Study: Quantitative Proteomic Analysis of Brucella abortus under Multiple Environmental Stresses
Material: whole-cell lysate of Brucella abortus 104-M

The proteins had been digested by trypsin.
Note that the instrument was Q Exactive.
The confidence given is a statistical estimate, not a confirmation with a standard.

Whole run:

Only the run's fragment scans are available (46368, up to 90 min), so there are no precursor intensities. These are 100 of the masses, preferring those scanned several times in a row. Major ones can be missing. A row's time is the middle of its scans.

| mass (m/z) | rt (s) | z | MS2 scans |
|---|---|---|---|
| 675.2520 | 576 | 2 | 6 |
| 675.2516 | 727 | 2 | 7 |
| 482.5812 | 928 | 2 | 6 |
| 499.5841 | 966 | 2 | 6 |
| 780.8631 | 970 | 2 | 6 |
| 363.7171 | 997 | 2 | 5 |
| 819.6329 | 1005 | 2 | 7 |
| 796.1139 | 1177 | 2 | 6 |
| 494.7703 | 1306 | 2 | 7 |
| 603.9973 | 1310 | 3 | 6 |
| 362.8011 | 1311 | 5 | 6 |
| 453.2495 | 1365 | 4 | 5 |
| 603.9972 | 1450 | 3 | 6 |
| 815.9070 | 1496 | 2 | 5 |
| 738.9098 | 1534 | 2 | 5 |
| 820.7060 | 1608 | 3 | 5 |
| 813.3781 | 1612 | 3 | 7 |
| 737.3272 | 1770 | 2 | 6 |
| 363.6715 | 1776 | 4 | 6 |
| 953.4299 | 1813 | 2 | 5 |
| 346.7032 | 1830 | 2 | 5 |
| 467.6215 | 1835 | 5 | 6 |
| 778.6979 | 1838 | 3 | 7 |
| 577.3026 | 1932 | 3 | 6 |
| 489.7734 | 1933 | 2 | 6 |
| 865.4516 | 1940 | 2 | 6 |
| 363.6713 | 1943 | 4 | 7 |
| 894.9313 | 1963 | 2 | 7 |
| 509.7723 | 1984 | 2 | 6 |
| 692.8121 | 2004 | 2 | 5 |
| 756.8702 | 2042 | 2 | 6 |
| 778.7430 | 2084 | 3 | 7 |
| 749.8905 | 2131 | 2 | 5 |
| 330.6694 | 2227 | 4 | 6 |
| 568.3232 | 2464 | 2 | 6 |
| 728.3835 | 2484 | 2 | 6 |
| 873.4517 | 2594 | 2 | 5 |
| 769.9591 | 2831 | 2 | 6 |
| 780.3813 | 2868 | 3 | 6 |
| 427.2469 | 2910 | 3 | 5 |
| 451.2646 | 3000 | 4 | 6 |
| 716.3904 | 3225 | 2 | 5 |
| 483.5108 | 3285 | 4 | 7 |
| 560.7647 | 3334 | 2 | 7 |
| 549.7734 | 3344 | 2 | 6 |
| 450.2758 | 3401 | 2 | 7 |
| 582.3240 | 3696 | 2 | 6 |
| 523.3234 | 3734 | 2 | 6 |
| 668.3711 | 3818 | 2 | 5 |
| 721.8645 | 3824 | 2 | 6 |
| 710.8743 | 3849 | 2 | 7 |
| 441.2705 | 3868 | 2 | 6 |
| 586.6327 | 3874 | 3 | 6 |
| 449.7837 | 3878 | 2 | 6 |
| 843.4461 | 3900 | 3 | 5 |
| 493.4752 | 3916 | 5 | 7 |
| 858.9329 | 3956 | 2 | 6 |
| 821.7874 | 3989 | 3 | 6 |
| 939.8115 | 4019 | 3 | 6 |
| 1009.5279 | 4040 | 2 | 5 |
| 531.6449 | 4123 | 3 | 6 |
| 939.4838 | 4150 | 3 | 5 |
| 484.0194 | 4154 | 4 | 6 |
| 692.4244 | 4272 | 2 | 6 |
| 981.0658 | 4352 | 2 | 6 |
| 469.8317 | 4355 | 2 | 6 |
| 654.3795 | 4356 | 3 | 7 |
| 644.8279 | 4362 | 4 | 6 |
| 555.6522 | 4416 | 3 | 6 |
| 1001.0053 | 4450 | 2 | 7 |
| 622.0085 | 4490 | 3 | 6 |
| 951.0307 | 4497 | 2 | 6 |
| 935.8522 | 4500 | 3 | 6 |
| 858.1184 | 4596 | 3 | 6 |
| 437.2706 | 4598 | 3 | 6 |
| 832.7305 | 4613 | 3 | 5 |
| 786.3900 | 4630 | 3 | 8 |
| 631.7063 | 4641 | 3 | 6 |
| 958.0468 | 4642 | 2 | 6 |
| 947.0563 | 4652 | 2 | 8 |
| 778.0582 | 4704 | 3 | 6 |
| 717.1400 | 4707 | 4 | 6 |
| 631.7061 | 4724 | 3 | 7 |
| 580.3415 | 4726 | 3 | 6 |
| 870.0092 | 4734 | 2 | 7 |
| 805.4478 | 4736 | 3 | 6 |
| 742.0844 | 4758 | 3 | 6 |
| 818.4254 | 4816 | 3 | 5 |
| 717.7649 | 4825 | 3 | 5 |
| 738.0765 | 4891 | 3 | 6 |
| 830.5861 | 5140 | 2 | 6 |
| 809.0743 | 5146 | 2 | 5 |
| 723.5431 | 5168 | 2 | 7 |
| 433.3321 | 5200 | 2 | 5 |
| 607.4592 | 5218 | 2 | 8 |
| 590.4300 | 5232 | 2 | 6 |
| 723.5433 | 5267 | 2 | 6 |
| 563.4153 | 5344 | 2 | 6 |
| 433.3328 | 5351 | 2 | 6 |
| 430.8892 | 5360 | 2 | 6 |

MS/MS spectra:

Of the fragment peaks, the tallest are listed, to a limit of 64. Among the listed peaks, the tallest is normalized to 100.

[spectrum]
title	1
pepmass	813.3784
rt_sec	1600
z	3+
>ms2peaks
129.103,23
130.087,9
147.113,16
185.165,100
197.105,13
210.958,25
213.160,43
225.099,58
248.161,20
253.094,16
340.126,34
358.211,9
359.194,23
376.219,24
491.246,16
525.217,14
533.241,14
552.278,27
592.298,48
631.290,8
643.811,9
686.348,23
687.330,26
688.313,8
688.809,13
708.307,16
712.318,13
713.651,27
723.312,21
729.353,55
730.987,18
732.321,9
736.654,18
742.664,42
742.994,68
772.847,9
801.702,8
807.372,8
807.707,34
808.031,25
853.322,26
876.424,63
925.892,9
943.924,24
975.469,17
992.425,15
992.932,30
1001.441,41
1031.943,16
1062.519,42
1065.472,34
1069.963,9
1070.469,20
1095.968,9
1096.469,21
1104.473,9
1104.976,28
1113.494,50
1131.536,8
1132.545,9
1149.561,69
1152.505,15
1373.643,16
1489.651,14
Top hit: LVSHDFNHDSHSSVFHTDQTK
Certainty: 99%
Source protein: Glyceraldehyde-3-phosphate dehydrogenase (gap, Q57BF2)
Identified fragments:
mz,ion
147.113,y1
248.161,y2
376.219,y3
491.246,y4
592.298,y5
729.353,y6
876.424,y7
1062.519,y9
1149.561,y10
643.811,y11(2+)
1373.643,y12
687.330,y12(2+)
943.924,y16(2+)
1001.441,y17(2+)
1069.963,y18(2+)
713.651,y18(3+)
1113.494,y19(2+)
742.664,y19(3+)
213.160,b2
552.278,b5
1065.472,b9
533.241,b9(2+)
1152.505,b10
688.809,b12(2+)
732.321,b13(2+)
1031.943,b18(2+)
129.103,y1-H2O
130.087,y1-NH3
358.211,y3-H2O
359.194,y3-NH3
712.318,y6-NH3
1131.536,y10-H2O
1132.545,y10-NH3
992.425,y17-H2O(2+)
992.932,y17-NH3(2+)
1104.473,y19-H2O(2+)
1104.976,y19-NH3(2+)
723.312,b13-H2O(2+)
772.847,b14-H2O(2+)
185.165,a2
807.372,precursor-H2O(3+)
807.707,precursor-NH3(3+)
197.105,internal-SH-CO
225.099,internal-SH
253.094,internal-HD
340.126,internal-SHD
742.994,y19(3+) iso1
1070.469,y18(2+) iso1

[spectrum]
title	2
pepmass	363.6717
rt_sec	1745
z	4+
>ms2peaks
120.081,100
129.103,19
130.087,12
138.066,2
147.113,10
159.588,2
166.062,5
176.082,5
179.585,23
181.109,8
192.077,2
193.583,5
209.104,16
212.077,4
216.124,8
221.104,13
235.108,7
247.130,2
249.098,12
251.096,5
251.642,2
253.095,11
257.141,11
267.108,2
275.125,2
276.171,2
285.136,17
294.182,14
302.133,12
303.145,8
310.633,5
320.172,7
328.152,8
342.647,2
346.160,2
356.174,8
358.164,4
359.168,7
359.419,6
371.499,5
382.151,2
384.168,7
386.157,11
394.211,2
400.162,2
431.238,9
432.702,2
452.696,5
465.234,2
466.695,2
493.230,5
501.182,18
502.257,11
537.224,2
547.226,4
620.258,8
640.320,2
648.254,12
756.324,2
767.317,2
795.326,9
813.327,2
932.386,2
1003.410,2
Top hit: EHHDFFHAHFK
Certainty: 99%
Source protein: 6,7-dimethyl-8-ribityllumazine synthase 2 (ribH2, P61711)
Identified fragments:
mz,ion
147.113,y1
294.182,y2
431.238,y3
216.124,y3(2+)
251.642,y4(2+)
320.172,y5(2+)
267.108,b2
813.327,b6
129.103,y1-H2O
130.087,y1-NH3
276.171,y2-H2O
249.098,b2-H2O
386.157,b3-H2O
193.583,b3-H2O(2+)
501.182,b4-H2O
251.096,b4-H2O(2+)
648.254,b5-H2O
795.326,b6-H2O
932.386,b7-H2O
466.695,b7-H2O(2+)
1003.410,b8-H2O
359.168,precursor-H2O(4+)
181.109,internal-HA-CO
209.104,internal-HA
247.130,internal-HH-CO
253.095,internal-HD
257.141,internal-FH-CO
275.125,internal-HH
285.136,internal-FH
346.160,internal-HAH
356.174,internal-FHA
400.162,internal-HDF
493.230,internal-FHAH
537.224,internal-HHDF
120.081,F immonium
359.419,precursor-H2O(4+) iso1

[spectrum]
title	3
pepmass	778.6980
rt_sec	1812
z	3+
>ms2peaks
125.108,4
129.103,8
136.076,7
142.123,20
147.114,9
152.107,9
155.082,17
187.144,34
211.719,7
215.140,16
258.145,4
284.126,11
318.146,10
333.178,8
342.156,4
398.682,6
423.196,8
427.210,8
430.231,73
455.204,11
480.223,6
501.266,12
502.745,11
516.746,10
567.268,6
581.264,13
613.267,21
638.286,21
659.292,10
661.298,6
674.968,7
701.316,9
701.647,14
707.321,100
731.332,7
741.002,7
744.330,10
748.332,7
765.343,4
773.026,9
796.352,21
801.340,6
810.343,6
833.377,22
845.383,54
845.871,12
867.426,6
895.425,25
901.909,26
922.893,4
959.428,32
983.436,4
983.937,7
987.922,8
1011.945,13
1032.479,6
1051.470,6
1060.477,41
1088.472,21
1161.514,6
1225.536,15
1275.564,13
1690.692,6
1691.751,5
Top hit: LTPGYHGFHVHENPSC[+57.0215]APGEK
Certainty: 99%
Source protein: Superoxide dismutase [Cu-Zn] (sodC, P15453)
Identified fragments:
mz,ion
147.114,y1
333.178,y3
430.231,y4
501.266,y5
661.298,y6
748.332,y7
845.383,y8
423.196,y8(2+)
959.428,y9
480.223,y9(2+)
1088.472,y10
1225.536,y11
613.267,y11(2+)
731.332,y13(2+)
833.377,y15(2+)
901.909,y16(2+)
983.436,y17(2+)
1011.945,y18(2+)
674.968,y18(3+)
1060.477,y19(2+)
707.321,y19(3+)
741.002,y20(3+)
215.140,b2
129.103,y1-H2O
258.145,y2-H2O
796.352,y14-NH3(2+)
1051.470,y19-H2O(2+)
187.144,a2
773.026,precursor-NH3(3+)
155.082,internal-PG
284.126,internal-PGE
318.146,internal-PGY
342.156,internal-HGF
455.204,internal-PGYH
659.292,internal-PGYHGF
136.076,Y immonium
983.937,y17(2+) iso1

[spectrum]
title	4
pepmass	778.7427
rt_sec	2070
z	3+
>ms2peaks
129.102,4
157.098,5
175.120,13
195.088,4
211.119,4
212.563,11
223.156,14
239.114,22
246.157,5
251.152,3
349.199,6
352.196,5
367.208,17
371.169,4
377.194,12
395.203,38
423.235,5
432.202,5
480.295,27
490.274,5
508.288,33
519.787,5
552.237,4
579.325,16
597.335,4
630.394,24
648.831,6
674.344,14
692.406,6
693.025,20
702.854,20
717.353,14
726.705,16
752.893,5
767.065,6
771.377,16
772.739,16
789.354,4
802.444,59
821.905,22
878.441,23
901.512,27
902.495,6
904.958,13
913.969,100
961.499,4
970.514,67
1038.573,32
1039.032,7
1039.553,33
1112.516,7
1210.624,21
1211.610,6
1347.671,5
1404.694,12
Top hit: GVTHIALTHGHGDHVGDTVAIAR
Certainty: 99%
Source protein: UPF0173 metal-dependent hydrolase BruAb2_0628 (BruAb2_0628, Q577Z5)
Identified fragments:
mz,ion
175.120,y1
246.157,y2
630.394,y6
802.444,y8
901.512,y9
1038.573,y10
519.787,y10(2+)
1210.624,y12
1347.671,y13
674.344,y13(2+)
1404.694,y14
702.854,y14(2+)
771.377,y15(2+)
821.905,y16(2+)
878.441,y17(2+)
913.969,y18(2+)
970.514,y19(2+)
1039.032,y20(2+)
693.025,y20(3+)
726.705,y21(3+)
157.098,b2
395.203,b4
508.288,b5
579.325,b6
692.406,b7
648.831,b13(2+)
717.353,b14(2+)
904.958,y18-H2O(2+)
961.499,y19-H2O(2+)
377.194,b4-H2O
490.274,b5-H2O
129.102,a2
367.208,a4
480.295,a5
772.739,precursor-H2O(3+)
195.088,internal-HG
211.119,internal-TH-CO
223.156,internal-HI-CO
239.114,internal-TH
251.152,internal-HI
352.196,internal-THI
423.235,internal-THIA

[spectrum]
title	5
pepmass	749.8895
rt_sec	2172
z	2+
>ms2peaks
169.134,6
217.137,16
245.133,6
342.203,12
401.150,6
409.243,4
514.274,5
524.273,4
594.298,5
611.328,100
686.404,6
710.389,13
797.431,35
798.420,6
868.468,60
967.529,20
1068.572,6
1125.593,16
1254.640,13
Top hit: IMEGTVASVPPQGGR
Certainty: 99%
Source protein: ATP-dependent Clp protease ATP-binding subunit ClpX (clpX, Q9L7X5)
Identified fragments:
mz,ion
514.274,y5
611.328,y6
710.389,y7
797.431,y8
868.468,y9
967.529,y10
1068.572,y11
1125.593,y12
1254.640,y13
245.133,b2
594.298,y6-NH3
217.137,a2

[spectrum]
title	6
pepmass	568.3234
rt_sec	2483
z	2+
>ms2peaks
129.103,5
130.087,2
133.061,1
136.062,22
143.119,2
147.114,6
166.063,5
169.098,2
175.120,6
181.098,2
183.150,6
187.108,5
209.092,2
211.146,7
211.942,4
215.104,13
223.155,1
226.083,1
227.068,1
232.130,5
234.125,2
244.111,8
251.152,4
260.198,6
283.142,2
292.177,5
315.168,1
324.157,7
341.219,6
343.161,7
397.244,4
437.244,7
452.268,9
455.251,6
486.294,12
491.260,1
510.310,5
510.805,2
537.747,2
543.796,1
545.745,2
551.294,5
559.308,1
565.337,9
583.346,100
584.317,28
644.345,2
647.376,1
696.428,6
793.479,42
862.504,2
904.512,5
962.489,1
Top hit: VDQPLPPELK
Certainty: 99%
Source protein: Carboxyl-terminal protease (BruAb1_1816, Q57B53)
Identified fragments:
mz,ion
147.114,y1
260.198,y2
486.294,y4
583.346,y5
292.177,y5(2+)
696.428,y6
793.479,y7
397.244,y7(2+)
215.104,b2
343.161,b3
129.103,y1-H2O
130.087,y1-NH3
565.337,y5-H2O
904.512,y8-NH3
452.268,y8-H2O(2+)
187.108,a2
315.168,a3
183.150,internal-PL-CO
211.146,internal-PL
324.157,internal-PPE
437.244,internal-LPPE
647.376,internal-PLPPEL

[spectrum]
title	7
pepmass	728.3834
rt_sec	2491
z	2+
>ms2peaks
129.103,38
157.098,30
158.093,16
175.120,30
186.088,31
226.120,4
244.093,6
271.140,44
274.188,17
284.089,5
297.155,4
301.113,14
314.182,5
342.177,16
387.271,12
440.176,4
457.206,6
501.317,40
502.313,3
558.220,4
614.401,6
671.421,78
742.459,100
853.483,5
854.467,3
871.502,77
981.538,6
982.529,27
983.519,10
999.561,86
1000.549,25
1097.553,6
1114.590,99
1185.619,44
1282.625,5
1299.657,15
Top hit: GVNADQEAGINIVR
Certainty: 99%
Source protein: Chaperonin GroEL (groEL, P0CB35)
Identified fragments:
mz,ion
175.120,y1
274.188,y2
387.271,y3
501.317,y4
614.401,y5
671.421,y6
742.459,y7
871.502,y8
999.561,y9
1114.590,y10
1185.619,y11
157.098,b2
271.140,b3
342.177,b4
457.206,b5
158.093,y1-NH3
853.483,y8-H2O
854.467,y8-NH3
982.529,y9-NH3
1097.553,y10-NH3
440.176,b5-NH3
129.103,a2
314.182,a4
186.088,internal-NA
244.093,internal-DQ
301.113,internal-NAD

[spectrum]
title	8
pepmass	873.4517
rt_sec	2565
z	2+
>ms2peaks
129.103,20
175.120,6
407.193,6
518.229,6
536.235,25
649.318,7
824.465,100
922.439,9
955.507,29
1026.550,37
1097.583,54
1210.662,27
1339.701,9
Top hit: YDKEIAAMPPQVEVR
Certainty: 99%
Source protein: Parvulin-like PPIase (BruAb1_1919, Q57AV6)
Identified fragments:
mz,ion
175.120,y1
824.465,y7
955.507,y8
1026.550,y9
1097.583,y10
1210.662,y11
1339.701,y12
407.193,b3
536.235,b4
649.318,b5
922.439,b8
518.229,b4-H2O

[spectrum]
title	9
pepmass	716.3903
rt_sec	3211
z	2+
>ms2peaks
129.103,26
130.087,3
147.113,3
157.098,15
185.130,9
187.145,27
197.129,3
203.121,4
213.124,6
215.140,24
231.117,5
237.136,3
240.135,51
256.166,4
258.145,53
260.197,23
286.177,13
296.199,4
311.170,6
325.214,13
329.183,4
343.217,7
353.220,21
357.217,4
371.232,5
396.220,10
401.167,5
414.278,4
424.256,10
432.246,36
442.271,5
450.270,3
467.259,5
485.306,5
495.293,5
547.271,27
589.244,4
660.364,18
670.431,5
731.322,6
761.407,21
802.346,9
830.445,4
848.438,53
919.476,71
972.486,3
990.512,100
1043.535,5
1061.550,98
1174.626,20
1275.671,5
Top hit: GVTLAAASTLDGDLK
Certainty: 99%
Source protein: Large ribosomal subunit protein uL18 (rplR, Q57CS4)
Identified fragments:
mz,ion
147.113,y1
260.197,y2
432.246,y4
547.271,y5
660.364,y6
761.407,y7
848.438,y8
919.476,y9
990.512,y10
1061.550,y11
1174.626,y12
1275.671,y13
157.098,b2
258.145,b3
371.232,b4
442.271,b5
130.087,y1-NH3
357.217,y3-H2O
1043.535,y11-H2O
240.135,b3-H2O
353.220,b4-H2O
424.256,b5-H2O
495.293,b6-H2O
129.103,a2
185.130,internal-LA
187.145,internal-TL-CO
197.129,internal-TL-H2O
215.140,internal-TL
256.166,internal-LAA
286.177,internal-TLA
401.167,internal-LDGD

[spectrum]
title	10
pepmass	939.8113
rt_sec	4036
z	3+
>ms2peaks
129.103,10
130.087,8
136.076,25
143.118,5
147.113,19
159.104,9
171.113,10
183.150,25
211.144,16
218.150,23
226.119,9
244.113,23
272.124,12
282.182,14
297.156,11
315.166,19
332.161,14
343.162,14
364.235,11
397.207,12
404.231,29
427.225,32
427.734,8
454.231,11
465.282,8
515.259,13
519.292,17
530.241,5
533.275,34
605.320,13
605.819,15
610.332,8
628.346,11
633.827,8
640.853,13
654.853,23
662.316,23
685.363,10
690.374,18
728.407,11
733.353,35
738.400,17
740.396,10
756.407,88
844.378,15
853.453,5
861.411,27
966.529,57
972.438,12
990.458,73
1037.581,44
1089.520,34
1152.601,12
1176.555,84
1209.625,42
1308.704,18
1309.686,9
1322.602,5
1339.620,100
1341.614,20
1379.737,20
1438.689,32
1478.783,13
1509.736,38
Top hit: LLHTYGAPIAN[+0.9840]GVAVYSVEQAEEWAK
Certainty: 99%
Source protein: Succinate--CoA ligase [ADP-forming] subunit beta (sucC, Q57AX2)
Identified fragments:
mz,ion
147.113,y1
218.150,y2
404.231,y3
533.275,y4
662.316,y5
733.353,y6
861.411,y7
990.458,y8
1089.520,y9
1176.555,y10
1339.620,y11
1438.689,y12
1509.736,y13
364.235,b3
465.282,b4
628.346,b5
685.363,b6
756.407,b7
853.453,b8
427.225,b8(2+)
966.529,b9
1037.581,b10
519.292,b10(2+)
1152.601,b11
1209.625,b12
605.320,b12(2+)
1308.704,b13
654.853,b13(2+)
1379.737,b14
690.374,b14(2+)
1478.783,b15
129.103,y1-H2O
130.087,y1-NH3
515.259,y4-H2O
844.378,y7-NH3
972.438,y8-H2O
1322.602,y11-NH3
610.332,b5-H2O
738.400,b7-H2O
728.407,a7
143.118,internal-VA-CO
171.113,internal-VA
183.150,internal-PI-CO
211.144,internal-PI
226.119,internal-GAP
272.124,internal-N[+0.9840]GV
282.182,internal-API
343.162,internal-AN[+0.9840]GV
397.207,internal-PIAN[+0.9840]
454.231,internal-PIAN[+0.9840]G
136.076,Y immonium
605.819,b12(2+) iso1

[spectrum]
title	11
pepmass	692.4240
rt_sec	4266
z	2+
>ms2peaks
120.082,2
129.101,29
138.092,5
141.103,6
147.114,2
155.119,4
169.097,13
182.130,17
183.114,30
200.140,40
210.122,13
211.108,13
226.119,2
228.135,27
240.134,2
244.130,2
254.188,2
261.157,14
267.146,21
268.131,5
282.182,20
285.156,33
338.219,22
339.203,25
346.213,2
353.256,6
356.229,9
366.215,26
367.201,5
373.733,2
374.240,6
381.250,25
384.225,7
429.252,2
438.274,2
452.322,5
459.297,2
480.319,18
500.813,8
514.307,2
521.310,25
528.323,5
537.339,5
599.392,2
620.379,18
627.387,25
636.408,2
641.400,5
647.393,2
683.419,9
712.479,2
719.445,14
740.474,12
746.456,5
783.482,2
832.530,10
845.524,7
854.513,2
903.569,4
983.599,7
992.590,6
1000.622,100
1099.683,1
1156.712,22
Top hit: QVGVPAIVVFLNK
Certainty: 99%
Source protein: Elongation factor Tu (tuf1, Q2YM08)
Identified fragments:
mz,ion
147.114,y1
261.157,y2
374.240,y3
521.310,y4
620.379,y5
719.445,y6
832.530,y7
903.569,y8
1000.622,y9
500.813,y9(2+)
1099.683,y10
1156.712,y11
228.135,b2
285.156,b3
384.225,b4
129.101,y1-H2O
244.130,y2-NH3
356.229,y3-H2O
983.599,y9-NH3
210.122,b2-H2O
211.108,b2-NH3
267.146,b3-H2O
268.131,b3-NH3
366.215,b4-H2O
367.201,b4-NH3
647.393,b7-H2O
746.456,b8-H2O
845.524,b9-H2O
992.590,b10-H2O
200.140,a2
683.419,precursor-H2O(2+)
141.103,internal-PA-CO
169.097,internal-PA
282.182,internal-PAI
346.213,internal-VVF
381.250,internal-VPAI
459.297,internal-IVVF
480.319,internal-PAIVV
627.387,internal-PAIVVF
120.082,F immonium

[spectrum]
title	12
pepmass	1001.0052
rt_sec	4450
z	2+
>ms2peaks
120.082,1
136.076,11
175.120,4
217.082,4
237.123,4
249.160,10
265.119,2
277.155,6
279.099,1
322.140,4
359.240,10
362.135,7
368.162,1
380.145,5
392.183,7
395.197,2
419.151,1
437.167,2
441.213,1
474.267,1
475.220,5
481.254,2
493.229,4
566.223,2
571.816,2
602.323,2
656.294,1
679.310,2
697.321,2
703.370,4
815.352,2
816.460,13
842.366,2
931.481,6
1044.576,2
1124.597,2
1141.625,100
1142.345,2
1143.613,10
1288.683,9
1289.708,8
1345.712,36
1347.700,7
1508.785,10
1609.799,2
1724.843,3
Top hit: LYDTYGFPLDLTQDALR
Certainty: 99%
Source protein: Alanine--tRNA ligase (alaS, Q57CU0)
Identified fragments:
mz,ion
175.120,y1
359.240,y3
474.267,y4
602.323,y5
703.370,y6
816.460,y7
931.481,y8
1044.576,y9
1141.625,y10
1288.683,y11
1345.712,y12
1508.785,y13
1609.799,y14
1724.843,y15
277.155,b2
392.183,b3
493.229,b4
656.294,b5
1124.597,y10-NH3
475.220,b4-H2O
842.366,b7-H2O
249.160,a2
217.082,internal-DT
237.123,internal-TY-CO
265.119,internal-TY
279.099,internal-YD
322.140,internal-TYG
362.135,internal-YDT-H2O
368.162,internal-YGF
380.145,internal-YDT
437.167,internal-DTYG
120.082,F immonium
136.076,Y immonium

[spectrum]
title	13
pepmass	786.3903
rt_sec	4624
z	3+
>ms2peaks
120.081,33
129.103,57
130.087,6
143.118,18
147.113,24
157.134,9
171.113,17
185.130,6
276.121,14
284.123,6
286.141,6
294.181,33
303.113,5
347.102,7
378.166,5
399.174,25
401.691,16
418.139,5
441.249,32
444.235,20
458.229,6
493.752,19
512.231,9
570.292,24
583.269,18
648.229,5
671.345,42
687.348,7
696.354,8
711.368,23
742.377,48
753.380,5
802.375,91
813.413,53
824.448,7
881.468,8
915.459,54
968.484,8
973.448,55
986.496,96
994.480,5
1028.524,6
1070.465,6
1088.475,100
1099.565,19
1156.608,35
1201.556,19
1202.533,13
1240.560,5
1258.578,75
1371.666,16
Top hit: AGFKPGEDIALGLDC[+57.0215]AATEFFK
Certainty: 99%
Source protein: Enolase (eno, Q57D07)
Identified fragments:
mz,ion
147.113,y1
294.181,y2
441.249,y3
570.292,y4
671.345,y5
742.377,y6
813.413,y7
973.448,y8
1088.475,y9
1201.556,y10
1258.578,y11
1371.666,y12
687.348,b7
802.375,b8
401.691,b8(2+)
915.459,b9
458.229,b9(2+)
986.496,b10
493.752,b10(2+)
1156.608,b12
129.103,y1-H2O
130.087,y1-NH3
1070.465,y9-H2O
1240.560,y11-H2O
968.484,b10-H2O
143.118,internal-LG-CO
157.134,internal-IA-CO
171.113,internal-LG
185.130,internal-IA
284.123,internal-PGE
286.141,internal-GLD
303.113,internal-C[+57.0215]AA
347.102,internal-DC[+57.0215]A
378.166,internal-TEF
418.139,internal-DC[+57.0215]AA
583.269,internal-PGEDIA
120.081,F immonium

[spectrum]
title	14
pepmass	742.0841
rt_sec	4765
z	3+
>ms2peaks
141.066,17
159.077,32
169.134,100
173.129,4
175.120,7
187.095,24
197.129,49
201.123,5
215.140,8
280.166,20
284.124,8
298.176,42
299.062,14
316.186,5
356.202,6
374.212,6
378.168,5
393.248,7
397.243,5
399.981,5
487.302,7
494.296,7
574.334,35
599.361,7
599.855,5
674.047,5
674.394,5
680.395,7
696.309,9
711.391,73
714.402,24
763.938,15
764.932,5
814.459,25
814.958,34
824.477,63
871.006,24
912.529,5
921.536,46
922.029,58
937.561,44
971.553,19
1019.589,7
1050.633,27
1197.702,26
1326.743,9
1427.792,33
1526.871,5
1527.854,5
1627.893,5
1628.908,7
Top hit: GEPVTLTVTEFLILHSLAQR
Certainty: 99%
Source protein: Flagellar transcriptional regulator FtcR (bvrR, Q57AG9)
Identified fragments:
mz,ion
175.120,y1
374.212,y3
487.302,y4
574.334,y5
711.391,y6
356.202,y6(2+)
824.477,y7
937.561,y8
1050.633,y9
1197.702,y10
599.361,y10(2+)
1326.743,y11
1427.792,y12
714.402,y12(2+)
1526.871,y13
763.938,y13(2+)
1627.893,y14
814.459,y14(2+)
871.006,y15(2+)
921.536,y16(2+)
1019.589,y18(2+)
284.124,b3
912.529,y16-H2O(2+)
159.077,a2
169.134,internal-PV-CO
173.129,internal-VT-CO
197.129,internal-PV
201.123,internal-VT
215.140,internal-TL
280.166,internal-PVT-H2O
298.176,internal-PVT
316.186,internal-TLT
378.168,internal-TEF
814.958,y14(2+) iso1
1628.908,y14 iso1

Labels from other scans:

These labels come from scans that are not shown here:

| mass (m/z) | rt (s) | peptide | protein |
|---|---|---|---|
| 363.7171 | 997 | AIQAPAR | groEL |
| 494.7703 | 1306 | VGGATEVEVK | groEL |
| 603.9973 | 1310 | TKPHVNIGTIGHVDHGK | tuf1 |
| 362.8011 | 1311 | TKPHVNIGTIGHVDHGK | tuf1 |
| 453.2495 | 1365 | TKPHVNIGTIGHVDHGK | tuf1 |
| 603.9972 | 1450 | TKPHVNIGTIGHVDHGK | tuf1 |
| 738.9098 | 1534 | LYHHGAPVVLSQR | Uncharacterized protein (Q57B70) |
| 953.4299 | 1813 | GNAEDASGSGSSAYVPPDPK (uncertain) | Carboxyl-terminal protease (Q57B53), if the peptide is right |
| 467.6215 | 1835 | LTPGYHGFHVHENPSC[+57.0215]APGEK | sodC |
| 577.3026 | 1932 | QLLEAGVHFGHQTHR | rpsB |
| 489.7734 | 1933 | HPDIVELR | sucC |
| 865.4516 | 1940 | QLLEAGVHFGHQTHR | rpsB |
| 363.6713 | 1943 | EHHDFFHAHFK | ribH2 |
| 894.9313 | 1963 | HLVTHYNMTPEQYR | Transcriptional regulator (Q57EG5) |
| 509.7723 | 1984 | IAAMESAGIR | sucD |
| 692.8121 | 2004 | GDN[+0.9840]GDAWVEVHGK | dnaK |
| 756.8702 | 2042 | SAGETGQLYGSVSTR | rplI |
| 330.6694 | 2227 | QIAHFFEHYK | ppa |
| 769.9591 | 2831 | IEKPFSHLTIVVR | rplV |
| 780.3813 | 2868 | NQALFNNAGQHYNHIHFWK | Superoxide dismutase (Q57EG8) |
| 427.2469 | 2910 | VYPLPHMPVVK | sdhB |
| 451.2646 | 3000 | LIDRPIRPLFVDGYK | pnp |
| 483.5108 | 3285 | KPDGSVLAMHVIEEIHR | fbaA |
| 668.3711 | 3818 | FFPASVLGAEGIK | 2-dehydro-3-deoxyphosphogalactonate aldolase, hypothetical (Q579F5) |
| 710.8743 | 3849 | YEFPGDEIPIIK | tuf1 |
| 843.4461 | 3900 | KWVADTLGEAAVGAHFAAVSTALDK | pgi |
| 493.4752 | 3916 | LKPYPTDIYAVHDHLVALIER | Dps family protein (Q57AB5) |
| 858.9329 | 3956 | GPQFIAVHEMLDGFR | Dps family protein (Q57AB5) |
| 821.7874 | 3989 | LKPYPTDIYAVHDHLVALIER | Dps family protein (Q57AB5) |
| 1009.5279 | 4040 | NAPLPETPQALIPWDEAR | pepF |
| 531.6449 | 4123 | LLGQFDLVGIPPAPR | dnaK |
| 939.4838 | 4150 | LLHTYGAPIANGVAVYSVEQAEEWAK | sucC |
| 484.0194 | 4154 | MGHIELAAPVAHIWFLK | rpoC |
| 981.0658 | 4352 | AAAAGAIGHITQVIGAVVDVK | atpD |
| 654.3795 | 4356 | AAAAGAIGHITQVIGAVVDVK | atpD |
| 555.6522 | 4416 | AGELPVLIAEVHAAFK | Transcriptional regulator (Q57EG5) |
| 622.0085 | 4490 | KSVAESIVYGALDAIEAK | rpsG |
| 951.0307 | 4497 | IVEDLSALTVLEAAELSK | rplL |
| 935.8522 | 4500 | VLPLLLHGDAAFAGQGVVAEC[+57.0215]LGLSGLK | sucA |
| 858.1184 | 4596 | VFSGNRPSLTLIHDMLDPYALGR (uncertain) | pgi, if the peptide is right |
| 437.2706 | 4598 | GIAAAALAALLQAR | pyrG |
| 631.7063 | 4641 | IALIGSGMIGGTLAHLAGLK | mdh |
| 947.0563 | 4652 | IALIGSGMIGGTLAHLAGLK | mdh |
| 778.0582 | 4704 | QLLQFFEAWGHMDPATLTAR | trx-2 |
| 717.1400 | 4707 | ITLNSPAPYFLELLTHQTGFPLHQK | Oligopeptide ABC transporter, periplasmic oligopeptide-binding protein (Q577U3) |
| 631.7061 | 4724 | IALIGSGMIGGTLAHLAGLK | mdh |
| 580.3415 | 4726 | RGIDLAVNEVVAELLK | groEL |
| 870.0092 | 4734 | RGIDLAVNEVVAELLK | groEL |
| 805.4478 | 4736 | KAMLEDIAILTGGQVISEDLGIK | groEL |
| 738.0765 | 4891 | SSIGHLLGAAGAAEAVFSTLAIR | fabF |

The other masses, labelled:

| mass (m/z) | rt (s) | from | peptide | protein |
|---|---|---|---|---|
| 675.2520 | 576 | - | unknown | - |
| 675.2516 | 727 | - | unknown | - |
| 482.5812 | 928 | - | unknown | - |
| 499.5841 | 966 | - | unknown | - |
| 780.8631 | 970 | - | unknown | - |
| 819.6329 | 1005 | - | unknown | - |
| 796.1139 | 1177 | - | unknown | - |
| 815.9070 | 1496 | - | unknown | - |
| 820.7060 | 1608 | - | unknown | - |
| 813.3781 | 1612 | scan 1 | LVSHDFNHDSHSSVFHTDQTK | gap |
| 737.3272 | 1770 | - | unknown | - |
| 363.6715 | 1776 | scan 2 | EHHDFFHAHFK | ribH2 |
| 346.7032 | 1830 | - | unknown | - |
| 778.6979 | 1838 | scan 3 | LTPGYHGFHVHENPSC[+57.0215]APGEK | sodC |
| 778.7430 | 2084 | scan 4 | GVTHIALTHGHGDHVGDTVAIAR | BruAb2_0628 |
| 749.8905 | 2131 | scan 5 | IMEGTVASVPPQGGR | clpX |
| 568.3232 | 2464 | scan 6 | VDQPLPPELK | Carboxyl-terminal protease (Q57B53) |
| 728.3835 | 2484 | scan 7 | GVNADQEAGINIVR | groEL |
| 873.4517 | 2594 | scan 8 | YDKEIAAMPPQVEVR | Parvulin-like PPIase (Q57AV6) |
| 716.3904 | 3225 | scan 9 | GVTLAAASTLDGDLK | rplR |
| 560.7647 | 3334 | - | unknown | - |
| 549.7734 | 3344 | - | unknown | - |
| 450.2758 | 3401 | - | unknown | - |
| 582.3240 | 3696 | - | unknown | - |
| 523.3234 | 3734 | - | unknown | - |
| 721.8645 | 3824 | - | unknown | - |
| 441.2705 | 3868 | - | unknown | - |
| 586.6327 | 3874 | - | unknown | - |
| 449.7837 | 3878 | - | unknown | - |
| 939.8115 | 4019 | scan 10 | LLHTYGAPIAN[+0.9840]GVAVYSVEQAEEWAK | sucC |
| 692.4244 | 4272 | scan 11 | QVGVPAIVVFLNK | tuf1 |
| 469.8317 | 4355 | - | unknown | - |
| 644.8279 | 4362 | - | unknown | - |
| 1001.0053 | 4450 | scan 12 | LYDTYGFPLDLTQDALR | alaS |
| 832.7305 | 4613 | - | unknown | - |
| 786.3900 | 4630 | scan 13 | AGFKPGEDIALGLDC[+57.0215]AATEFFK | eno |
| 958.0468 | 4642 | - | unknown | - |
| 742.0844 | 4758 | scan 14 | GEPVTLTVTEFLILHSLAQR | bvrR |
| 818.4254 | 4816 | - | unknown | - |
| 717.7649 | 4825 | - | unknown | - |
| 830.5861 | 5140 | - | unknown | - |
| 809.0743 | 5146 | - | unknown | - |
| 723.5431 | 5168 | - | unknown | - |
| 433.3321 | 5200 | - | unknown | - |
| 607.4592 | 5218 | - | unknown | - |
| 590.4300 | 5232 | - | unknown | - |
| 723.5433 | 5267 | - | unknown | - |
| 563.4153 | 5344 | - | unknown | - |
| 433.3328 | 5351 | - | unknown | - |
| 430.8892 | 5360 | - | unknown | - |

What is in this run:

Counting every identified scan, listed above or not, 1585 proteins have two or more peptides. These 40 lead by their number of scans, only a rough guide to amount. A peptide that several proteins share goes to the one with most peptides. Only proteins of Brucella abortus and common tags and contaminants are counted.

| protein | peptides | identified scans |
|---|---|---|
| Chaperonin GroEL (groEL, P0CB35) | 50 | 305 |
| DNA-directed RNA polymerase subunit beta' (rpoC, Q57CP9) | 98 | 243 |
| Elongation factor Tu (tuf1, Q2YM08) | 40 | 235 |
| DNA-directed RNA polymerase subunit beta (rpoB, Q57CP8) | 80 | 186 |
| ATP synthase subunit beta (atpD, Q57B88) | 36 | 167 |
| Chaperone protein ClpB (clpB, Q57B27) | 62 | 157 |
| Chaperone protein DnaK (dnaK, Q57AD7) | 40 | 153 |
| 2-oxoglutarate dehydrogenase E1 component (sucA, Q57AX5) | 56 | 152 |
| Malate dehydrogenase (mdh, Q57AX1) | 24 | 150 |
| Aconitate hydratase (acnA, Q57FS8) | 53 | 143 |
| Polyribonucleotide nucleotidyltransferase (pnp, Q57A96) | 47 | 132 |
| Elongation factor G (fusA, Q57CQ5) | 44 | 130 |
| 30S ribosomal protein S1 (rpsA, Q57FY6) | 34 | 129 |
| ATP synthase subunit alpha (atpA, Q57B86) | 37 | 127 |
| Dps family protein (BruAb1_2123, Q57AB5) | 15 | 127 |
| Uncharacterized protein (BruAb1_1798, Q57B70) | 67 | 126 |
| Transketolase (tkt, Q57BF3) | 44 | 122 |
| Cyclic beta 1-2 glucan synthetase (BruAb1_0108, Q57FR0) | 86 | 117 |
| Superoxide dismutase [Cu-Zn] (sodC, P15453) | 12 | 112 |
| Glyceraldehyde-3-phosphate dehydrogenase (gap, Q57BF2) | 30 | 107 |
| Large ribosomal subunit protein bL12 (rplL, P0A470) | 9 | 101 |
| Vitamin B12-dependent ribonucleotide reductase (BruAb1_1048, Q57D87) | 60 | 98 |
| Trigger factor (tig, Q57DK9) | 40 | 95 |
| Succinate--CoA ligase [ADP-forming] subunit beta (sucC, Q57AX2) | 30 | 94 |
| 6,7-dimethyl-8-ribityllumazine synthase 2 (ribH2, P61711) | 15 | 92 |
| Citrate synthase (gltA, Q57CZ1) | 33 | 91 |
| Alanine--tRNA ligase (alaS, Q57CU0) | 46 | 90 |
| Carbamoyl phosphate synthase large chain (carB, Q57C24) | 53 | 89 |
| Kinesin (BruAb1_1029, Q57DA5) | 66 | 87 |
| Inosine-5'-monophosphate dehydrogenase (guaB, Q577G1) | 31 | 86 |
| NADH-quinone oxidoreductase (nuoG, Q57DU5) | 39 | 84 |
| Small ribosomal subunit protein uS2 (rpsB, Q57CX7) | 23 | 83 |
| Valine--tRNA ligase (valS, Q57DG5) | 39 | 79 |
| Outer membrane protein assembly factor BamA (bamA, Q57CY5) | 43 | 76 |
| Isocitrate dehydrogenase [NADP] (BruAb1_1204, Q57CU2) | 30 | 76 |
| Glucose-6-phosphate isomerase (pgi, Q57F73) | 29 | 75 |
| Succinate--CoA ligase [ADP-forming] subunit alpha (sucD, Q57AX3) | 22 | 74 |
| nitrate reductase (quinone) (narG, Q577B4) | 50 | 72 |
| Argininosuccinate synthase (argG, Q57FU2) | 31 | 72 |
| Elongation factor Ts (tsf, Q57CX8) | 23 | 72 |